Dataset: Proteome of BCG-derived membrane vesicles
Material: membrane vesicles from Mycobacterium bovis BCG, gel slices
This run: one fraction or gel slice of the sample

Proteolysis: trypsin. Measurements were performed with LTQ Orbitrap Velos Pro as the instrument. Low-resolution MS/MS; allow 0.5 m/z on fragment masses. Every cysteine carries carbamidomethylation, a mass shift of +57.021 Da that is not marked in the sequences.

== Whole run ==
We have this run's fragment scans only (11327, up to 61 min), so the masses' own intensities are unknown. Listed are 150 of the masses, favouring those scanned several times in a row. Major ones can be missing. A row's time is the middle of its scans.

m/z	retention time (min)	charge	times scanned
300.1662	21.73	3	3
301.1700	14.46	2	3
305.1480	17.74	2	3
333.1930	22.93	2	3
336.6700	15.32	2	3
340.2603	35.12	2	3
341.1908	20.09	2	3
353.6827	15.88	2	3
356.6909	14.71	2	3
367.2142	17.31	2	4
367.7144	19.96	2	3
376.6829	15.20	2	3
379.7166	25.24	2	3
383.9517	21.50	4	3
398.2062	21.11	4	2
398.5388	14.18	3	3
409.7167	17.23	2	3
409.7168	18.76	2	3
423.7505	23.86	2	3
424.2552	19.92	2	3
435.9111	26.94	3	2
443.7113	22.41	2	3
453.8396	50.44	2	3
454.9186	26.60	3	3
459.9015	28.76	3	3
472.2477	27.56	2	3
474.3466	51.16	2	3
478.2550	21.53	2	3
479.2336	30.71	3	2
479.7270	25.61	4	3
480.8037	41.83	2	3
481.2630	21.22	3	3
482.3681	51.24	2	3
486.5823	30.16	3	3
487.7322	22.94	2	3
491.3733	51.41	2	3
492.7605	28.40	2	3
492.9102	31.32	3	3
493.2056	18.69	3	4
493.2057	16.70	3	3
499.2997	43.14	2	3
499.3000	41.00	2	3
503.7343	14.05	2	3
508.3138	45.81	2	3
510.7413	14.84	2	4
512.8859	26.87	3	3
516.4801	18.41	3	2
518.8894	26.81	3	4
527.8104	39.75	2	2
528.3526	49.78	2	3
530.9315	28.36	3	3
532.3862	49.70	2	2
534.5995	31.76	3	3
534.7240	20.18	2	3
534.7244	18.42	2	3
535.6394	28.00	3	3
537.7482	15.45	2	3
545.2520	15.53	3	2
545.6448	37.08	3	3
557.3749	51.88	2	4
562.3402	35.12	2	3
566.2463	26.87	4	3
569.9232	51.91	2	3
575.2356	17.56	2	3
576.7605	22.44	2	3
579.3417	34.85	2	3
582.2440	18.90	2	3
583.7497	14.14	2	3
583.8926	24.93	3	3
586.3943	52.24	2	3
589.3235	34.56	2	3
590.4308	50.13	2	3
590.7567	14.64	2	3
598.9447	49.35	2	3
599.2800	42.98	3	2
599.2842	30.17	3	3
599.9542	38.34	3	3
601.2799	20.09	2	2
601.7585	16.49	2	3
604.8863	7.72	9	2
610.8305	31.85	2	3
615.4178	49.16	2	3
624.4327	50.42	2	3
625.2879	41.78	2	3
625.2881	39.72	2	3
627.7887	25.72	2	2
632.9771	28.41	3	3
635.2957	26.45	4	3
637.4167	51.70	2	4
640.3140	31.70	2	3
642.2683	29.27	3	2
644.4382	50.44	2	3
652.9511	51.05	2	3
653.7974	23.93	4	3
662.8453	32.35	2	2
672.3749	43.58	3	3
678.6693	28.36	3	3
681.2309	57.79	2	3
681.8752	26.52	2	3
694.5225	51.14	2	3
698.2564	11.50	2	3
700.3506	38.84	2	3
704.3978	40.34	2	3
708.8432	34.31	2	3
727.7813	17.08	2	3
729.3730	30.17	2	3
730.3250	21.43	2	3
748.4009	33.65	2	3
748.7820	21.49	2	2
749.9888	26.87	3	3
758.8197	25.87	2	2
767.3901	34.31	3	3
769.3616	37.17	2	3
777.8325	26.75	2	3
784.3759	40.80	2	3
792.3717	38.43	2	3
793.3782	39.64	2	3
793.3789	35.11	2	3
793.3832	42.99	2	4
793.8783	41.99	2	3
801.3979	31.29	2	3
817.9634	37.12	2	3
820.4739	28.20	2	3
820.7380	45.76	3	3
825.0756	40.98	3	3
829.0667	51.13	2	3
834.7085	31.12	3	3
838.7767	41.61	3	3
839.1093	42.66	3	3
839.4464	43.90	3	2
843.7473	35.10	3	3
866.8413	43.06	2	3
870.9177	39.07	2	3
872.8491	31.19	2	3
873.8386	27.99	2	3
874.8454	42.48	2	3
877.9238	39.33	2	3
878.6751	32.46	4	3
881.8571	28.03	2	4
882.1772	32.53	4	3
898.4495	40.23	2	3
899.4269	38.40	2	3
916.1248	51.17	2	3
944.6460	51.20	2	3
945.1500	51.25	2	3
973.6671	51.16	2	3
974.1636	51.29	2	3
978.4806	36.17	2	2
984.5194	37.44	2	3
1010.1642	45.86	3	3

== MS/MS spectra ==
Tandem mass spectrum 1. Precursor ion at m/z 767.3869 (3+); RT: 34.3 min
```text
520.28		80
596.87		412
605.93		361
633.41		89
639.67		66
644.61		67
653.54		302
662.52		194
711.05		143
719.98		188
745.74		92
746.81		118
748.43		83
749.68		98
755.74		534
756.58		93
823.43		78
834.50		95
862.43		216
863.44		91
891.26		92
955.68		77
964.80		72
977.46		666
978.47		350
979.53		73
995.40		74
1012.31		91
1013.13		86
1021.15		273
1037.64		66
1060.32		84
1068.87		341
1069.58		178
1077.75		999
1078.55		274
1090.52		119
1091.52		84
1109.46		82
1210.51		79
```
Peak annotations:
b19++: 1077.75
y8: 977.46
b11++: 605.93
y8 isotope: 978.47
y11++: 653.54
b18++: 1021.15
y7: 862.43
b12++: 662.52
b13++: 719.98
b13-H2O++: 711.05
y9: 1090.52
b15++: 834.50
b16++: 891.26
y7 isotope: 863.44
y5: 633.41
y9 isotope: 1091.52
y6: 748.43
b10: 1109.46
y4: 520.28
b11: 1210.51
b7: 823.43
b17-H2O++: 955.68
b9: 995.40
b17++: 964.80
y18++: 1037.64
Candidates:
  IITHPNFN(deam)GNTLDNDIM(ox)LIK (confidence 0.80)
  IITHPNFNGN(deam)TLDNDIM(ox)LIK (confidence 0.05)
  IITHPN(deam)FNGNTLDNDIM(ox)LIK (confidence 0.05)
Protein: Trypsin (P00761, Sus scrofa), a common contaminant

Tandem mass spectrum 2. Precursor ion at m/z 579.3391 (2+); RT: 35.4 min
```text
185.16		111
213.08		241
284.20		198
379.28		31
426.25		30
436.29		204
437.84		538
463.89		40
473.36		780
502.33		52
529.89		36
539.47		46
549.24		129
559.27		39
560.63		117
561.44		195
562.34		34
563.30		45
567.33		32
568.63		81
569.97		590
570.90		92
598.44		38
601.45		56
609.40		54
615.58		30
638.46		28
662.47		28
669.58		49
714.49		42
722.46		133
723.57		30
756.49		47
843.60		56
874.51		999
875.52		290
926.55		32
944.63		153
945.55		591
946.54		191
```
Peak annotations:
y8: 874.51
y9++: 473.36
y9: 945.55
parent-H2O++: 569.97
y8++: 437.84
y8 isotope: 875.52
b2: 213.08
y4: 436.29
b3: 284.20
y9 isotope: 946.54
b7: 722.46
y5: 549.24
a2: 185.16
b6: 609.40
y10++: 529.89
b9: 926.55
y3: 379.28
b7 isotope: 723.57
y6: 662.47
Candidates:
  VLAPDLIGFGR (confidence 0.99)
Protein: Haloalkane dehalogenase 1 (dhmA1, P9WMS3)

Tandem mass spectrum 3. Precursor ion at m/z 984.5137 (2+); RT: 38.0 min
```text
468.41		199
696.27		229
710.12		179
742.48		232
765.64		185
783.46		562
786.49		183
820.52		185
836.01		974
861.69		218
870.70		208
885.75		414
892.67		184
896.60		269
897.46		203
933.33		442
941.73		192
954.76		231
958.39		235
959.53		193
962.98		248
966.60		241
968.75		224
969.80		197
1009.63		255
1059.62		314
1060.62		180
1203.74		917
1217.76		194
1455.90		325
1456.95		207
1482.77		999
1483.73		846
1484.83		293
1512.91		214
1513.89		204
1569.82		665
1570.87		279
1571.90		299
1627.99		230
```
Peak annotations:
y7: 783.46
y13: 1455.90
y8: 896.60
y9: 1009.63
y15: 1627.99
y14: 1512.91
y13 isotope: 1456.95
y14 isotope: 1513.89
y17++: 892.67
Candidates:
  LAGVDGPYSVLLSADVYTK (confidence 0.90)
Protein: Type 1 encapsulin shell protein (enc, I6WZG6)

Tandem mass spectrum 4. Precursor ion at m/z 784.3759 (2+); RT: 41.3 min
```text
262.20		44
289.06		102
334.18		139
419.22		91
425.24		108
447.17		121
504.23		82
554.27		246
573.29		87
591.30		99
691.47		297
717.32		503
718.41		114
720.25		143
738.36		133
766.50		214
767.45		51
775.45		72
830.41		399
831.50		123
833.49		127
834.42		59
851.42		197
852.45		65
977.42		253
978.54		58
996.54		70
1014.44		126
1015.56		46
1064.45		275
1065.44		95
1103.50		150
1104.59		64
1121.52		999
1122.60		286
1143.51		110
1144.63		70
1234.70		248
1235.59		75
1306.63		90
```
Peak annotations:
y9: 1121.52
y5: 717.32
y6: 830.41
y11++: 691.47
y9 isotope: 1122.60
y8: 1064.45
y7: 977.42
y10: 1234.70
y4: 554.27
b8: 851.42
y9-H2O: 1103.50
b7-H2O: 720.25
b3: 334.18
b7: 738.36
b8-H2O: 833.49
b9: 1014.44
y6 isotope: 831.50
b4: 447.17
y5 isotope: 718.41
b10: 1143.51
y3: 425.24
b6: 591.30
y8 isotope: 1065.44
a4: 419.22
b11: 1306.63
b6-H2O: 573.29
b5: 504.23
y10 isotope: 1235.59
parent-H2O++: 775.45
b9-H2O: 996.54
b10 isotope: 1144.63
b8 isotope: 852.45
y7 isotope: 978.54
b9 isotope: 1015.56
y2: 262.20
Candidates:
  DAFLGSFLYEYSR (confidence 0.99)
Protein: Albumin (ALB, P02769, Bos taurus), a common contaminant

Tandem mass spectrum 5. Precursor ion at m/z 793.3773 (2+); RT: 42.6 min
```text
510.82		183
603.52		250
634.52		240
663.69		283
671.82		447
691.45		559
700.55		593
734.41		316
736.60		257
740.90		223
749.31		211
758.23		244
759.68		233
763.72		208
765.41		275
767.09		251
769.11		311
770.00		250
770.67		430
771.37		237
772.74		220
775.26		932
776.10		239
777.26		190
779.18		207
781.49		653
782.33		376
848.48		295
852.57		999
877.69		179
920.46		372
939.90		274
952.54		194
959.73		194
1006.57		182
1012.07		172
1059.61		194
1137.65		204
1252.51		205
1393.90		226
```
Peak annotations:
y8: 852.57
y7: 781.49
y13++: 700.55
y7 isotope: 782.33
b7: 734.41
b6-H2O: 603.52
y6: 634.52
y12: 1252.51
y11: 1137.65
b9: 952.54
Candidates:
  SVFDDGLAFDGSSIR (confidence 0.90)
Protein: Glutamine synthetase (glnA1, P9WN39)

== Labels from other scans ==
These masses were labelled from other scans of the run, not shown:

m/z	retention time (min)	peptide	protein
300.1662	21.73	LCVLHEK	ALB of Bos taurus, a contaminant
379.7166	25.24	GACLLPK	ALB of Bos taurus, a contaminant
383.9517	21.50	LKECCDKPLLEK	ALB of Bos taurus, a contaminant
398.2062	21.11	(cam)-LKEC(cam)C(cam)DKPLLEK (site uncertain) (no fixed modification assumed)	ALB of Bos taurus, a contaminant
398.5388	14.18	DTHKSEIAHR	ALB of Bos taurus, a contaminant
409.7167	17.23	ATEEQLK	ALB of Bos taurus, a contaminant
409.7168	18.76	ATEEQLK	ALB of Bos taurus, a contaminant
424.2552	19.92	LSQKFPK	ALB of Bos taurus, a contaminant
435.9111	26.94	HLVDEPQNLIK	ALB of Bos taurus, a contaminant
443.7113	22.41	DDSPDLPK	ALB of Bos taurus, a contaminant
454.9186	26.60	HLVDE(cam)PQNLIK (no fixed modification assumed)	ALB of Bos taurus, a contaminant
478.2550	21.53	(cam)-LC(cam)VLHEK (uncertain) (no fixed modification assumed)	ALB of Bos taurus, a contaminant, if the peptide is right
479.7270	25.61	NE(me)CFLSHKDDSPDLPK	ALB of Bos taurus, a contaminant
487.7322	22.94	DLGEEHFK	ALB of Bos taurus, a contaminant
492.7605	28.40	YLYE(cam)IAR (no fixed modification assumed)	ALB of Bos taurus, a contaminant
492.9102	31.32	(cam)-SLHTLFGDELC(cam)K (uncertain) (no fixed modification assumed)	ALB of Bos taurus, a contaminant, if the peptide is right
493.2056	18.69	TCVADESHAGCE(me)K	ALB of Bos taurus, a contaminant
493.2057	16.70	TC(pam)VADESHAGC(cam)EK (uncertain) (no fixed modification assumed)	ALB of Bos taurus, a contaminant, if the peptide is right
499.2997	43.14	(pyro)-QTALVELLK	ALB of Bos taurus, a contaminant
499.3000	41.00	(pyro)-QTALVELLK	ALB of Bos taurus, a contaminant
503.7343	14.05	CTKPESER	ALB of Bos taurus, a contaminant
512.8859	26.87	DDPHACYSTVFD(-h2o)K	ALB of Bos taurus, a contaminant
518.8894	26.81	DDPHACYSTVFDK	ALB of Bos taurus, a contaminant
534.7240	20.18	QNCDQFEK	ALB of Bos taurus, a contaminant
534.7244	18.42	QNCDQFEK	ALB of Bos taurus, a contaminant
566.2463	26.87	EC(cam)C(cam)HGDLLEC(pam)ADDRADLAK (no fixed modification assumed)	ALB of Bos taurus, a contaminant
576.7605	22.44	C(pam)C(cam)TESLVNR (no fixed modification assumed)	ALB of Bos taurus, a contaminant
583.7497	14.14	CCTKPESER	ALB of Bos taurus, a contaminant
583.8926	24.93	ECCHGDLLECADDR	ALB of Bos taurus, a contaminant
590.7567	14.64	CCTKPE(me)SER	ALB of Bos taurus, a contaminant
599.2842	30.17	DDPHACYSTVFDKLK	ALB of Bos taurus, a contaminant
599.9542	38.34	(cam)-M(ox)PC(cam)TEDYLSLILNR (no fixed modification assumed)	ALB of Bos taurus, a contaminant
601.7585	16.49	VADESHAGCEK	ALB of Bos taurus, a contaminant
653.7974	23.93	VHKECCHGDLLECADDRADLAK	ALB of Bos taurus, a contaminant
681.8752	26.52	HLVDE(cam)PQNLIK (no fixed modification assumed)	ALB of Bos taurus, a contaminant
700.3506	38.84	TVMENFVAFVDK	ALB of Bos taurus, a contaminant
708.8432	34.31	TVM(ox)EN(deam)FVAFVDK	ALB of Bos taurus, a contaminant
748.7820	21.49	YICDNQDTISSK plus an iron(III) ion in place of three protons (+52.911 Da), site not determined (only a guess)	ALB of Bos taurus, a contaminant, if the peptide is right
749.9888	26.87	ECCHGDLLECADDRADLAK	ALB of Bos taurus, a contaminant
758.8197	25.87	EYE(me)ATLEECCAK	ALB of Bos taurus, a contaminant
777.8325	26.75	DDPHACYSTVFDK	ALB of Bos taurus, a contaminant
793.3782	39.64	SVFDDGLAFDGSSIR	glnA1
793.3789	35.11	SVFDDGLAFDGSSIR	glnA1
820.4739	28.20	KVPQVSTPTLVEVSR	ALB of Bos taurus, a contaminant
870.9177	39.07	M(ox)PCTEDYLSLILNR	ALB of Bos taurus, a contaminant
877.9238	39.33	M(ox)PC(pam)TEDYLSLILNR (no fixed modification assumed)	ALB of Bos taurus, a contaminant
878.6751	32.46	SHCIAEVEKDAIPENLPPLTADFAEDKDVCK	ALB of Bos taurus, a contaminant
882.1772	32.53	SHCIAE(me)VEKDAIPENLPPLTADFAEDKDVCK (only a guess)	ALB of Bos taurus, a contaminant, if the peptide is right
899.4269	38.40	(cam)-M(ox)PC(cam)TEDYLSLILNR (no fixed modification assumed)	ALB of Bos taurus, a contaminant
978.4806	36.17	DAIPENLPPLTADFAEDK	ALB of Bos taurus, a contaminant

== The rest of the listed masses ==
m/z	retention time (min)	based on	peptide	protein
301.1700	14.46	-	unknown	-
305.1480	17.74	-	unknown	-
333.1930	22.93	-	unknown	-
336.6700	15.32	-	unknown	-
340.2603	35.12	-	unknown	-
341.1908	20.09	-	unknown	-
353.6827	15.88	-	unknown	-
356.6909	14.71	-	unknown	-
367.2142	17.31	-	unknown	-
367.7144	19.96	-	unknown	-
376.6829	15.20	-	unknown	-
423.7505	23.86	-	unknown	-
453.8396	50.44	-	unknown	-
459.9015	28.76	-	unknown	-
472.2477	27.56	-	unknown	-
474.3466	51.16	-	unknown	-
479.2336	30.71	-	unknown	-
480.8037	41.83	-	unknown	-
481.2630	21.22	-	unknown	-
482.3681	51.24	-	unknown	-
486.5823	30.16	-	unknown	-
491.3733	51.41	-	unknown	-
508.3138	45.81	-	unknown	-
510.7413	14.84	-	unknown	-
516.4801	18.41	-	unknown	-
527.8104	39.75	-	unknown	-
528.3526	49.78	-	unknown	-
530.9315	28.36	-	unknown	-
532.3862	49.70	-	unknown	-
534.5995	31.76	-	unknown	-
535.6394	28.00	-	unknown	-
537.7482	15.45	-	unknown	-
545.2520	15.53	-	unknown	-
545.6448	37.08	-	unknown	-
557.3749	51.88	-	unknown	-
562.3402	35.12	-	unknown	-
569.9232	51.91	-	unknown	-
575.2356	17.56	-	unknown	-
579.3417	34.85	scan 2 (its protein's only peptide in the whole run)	VLAPDLIGFGR	dhmA1 (rests on one peptide)
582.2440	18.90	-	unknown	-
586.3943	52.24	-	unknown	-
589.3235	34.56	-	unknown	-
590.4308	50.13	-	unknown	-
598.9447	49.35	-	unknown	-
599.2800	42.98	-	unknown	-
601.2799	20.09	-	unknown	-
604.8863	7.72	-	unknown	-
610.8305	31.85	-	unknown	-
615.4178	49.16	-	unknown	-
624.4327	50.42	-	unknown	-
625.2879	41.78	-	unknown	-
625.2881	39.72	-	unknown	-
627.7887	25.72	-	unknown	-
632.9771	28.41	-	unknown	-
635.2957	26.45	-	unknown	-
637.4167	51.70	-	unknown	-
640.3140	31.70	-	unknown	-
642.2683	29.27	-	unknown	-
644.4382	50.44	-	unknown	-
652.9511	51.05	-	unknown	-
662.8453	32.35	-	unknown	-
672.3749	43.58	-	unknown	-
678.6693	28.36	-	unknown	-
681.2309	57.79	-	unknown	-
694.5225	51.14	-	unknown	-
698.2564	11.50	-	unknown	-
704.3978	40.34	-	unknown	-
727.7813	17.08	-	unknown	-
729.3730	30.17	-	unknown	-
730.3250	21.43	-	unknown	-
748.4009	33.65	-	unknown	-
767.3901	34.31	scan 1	IITHPNFN(deam)GNTLDNDIM(ox)LIK (site uncertain)	Trypsin (P00761) of Sus scrofa, a contaminant
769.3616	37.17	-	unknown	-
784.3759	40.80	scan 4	DAFLGSFLYEYSR	ALB of Bos taurus, a contaminant
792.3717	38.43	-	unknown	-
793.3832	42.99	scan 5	SVFDDGLAFDGSSIR	glnA1
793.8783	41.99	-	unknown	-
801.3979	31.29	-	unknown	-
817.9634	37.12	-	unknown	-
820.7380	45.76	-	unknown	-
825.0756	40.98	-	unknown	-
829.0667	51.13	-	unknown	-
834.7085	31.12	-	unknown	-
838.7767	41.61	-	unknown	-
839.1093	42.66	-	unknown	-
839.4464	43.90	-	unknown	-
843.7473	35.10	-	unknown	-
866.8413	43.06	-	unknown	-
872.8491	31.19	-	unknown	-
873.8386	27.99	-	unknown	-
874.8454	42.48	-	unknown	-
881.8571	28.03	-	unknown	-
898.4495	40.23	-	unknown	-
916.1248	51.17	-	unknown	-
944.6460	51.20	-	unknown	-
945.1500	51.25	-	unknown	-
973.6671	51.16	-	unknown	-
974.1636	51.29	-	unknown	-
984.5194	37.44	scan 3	LAGVDGPYSVLLSADVYTK	enc
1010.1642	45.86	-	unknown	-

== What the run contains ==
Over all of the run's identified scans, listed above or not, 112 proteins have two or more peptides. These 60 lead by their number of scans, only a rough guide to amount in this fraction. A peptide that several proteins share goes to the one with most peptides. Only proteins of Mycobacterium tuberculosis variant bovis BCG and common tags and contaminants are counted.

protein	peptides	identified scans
Albumin (ALB, P02769, Bos taurus), a common contaminant	209	1088
Glutamine synthetase (glnA1, P9WN39)	33	87
Isocitrate lyase 2 (icl2, Q8VJU4)	48	81
Trypsin (P00761, Sus scrofa), a common contaminant	16	72
Possible arylsulfatase AtsD (Aryl-sulfate sulphohydrolase) (Arylsulphatase) (atsD, I6XVW9)	29	51
Trehalose monomycolate exporter MmpL3 (mmpL3, P9WJV5)	31	39
UPF0603 protein Rv2345 (Rv2345, P9WFJ5)	27	33
UPF0182 protein Rv3193c (Rv3193c, P9WFL3)	22	32
Pyruvate carboxylase (cfiB, A0A045HFE3)	26	31
DNA-directed RNA polymerase subunit beta' (rpoC, P9WGY7)	27	30
L-glutamate gamma-semialdehyde dehydrogenase (rocA, O50443)	22	30
Keratin, type I cytoskeletal 10 (KRT10, P13645, Homo sapiens), a common contaminant	24	27
Keratin, type II cytoskeletal 1 (KRT1, P04264, Homo sapiens), a common contaminant	23	27
ATP synthase subunit alpha (atpA, P9WPU7)	23	26
Keratin, type II cytoskeletal 2 epidermal (KRT2, P35908, Homo sapiens), a common contaminant	23	26
DNA-directed RNA polymerase subunit beta (rpoB, P9WGY9)	22	25
Type 1 encapsulin shell protein (enc, I6WZG6)	17	25
Succinate dehydrogenase (sdhA_1, A0A045J128)	19	21
Catalase-peroxidase (katG, P9WIE5)	16	20
Bacterioferritin BfrA (bfr, P9WPQ9)	11	18
Polyribonucleotide nucleotidyltransferase (pnp, P9WI57)	12	15
Dye-decolorizing peroxidase (dyp, I6Y4U9)	9	14
Probable M18 family aminopeptidase 2 (apeB, P9WHT1)	12	13
Probable lipoprotein aminopeptidase LpqL (lpqL, P96264)	12	12
Keratin, type I cytoskeletal 9 (KRT9, P35527, Homo sapiens), a common contaminant	11	12
PspA protein (pspA, P9WHP5)	9	12
Transketolase (tkt, P9WG24)	11	11
Putative secreted protein (DSJ38_18125, A0A045K965)	10	11
Albumin (ALB, P02768, Homo sapiens), a common contaminant	5	11
DNA topoisomerase 1 (topA, P9WG49)	10	10
Uncharacterized GMC-type oxidoreductase Rv1279 (Rv1279, P9WMV5)	10	10
Probable cytosol aminopeptidase (pepA, P9WHT3)	9	10
Glycerol-3-phosphate dehydrogenase 2 (glpD2, P9WN79)	9	10
Chaperone protein DnaK (dnaK, P9WMJ9)	8	8
Probable arabinosyltransferase C (embC, P9WNL5)	7	8
Putative L-lactate dehydrogenase (lldD, P9WND5)	7	8
Transthyretin (TTR, O46375, Bos taurus), a common contaminant	7	8
Possible protease IV SppA (Endopeptidase IV) (Signal peptide peptidase) (sppA, P95072)	7	8
Bacterioferritin BfrB (bfrB, P9WNE5)	6	8
Proteasome subunit beta (prcB, P9WHT9)	7	7
Succinate dehydrogenase (A4S10_00270, A0A045J1Q1)	7	7
Single-stranded DNA-binding protein (ssb, P9WGD5)	6	7
Zinc metalloprotease Rip1 (rip1, P9WHS3)	6	7
Glutamine synthetase (glnA4, A0A045IFV7)	6	7
Putative amidase AmiC (amiC, P9WQ95)	6	6
Cholesterol oxidase (choD, P9WMV9)	6	6
carbonic anhydrase (DSJ38_13015, A0AB73YL74)	6	6
Hydrolase (cocE_1, A0A045ISS9)	6	6
Lipoprotein LpqB (lpqB, P9WK37)	5	6
Cytochrome bc1 complex cytochrome b subunit (qcrB, P9WP37)	5	6
Encapsulin nanocompartment protein Rv1762c (Rv1762c, O06797)	4	6
Proteasome subunit alpha (prcA, P9WHU1)	3	6
Adenosylhomocysteinase (ahcY, P9WGV3)	5	5
Manganese-exporting P-type ATPase (ctpC, P9WPT5)	5	5
Protein translocase subunit SecF (secF, P9WGN9)	5	5
UPF0182 protein MT0070 (MT0070, P9WFL4) (or a close relative)	5	5
Biotin-dependent 3-methylcrotonyl-coenzyme A carboxylase alpha1 subunit (accA2, A0AAQ2Z292)	5	5
3-ketoacyl-CoA thiolase (fadI, A0A045GLW2)	5	5
Bifunctional NAD(P)H-hydrate repair enzyme Nnr (nnr, P9WF11)	4	5
Transcriptional regulator MraZ (mraZ, P9WJN9)	3	5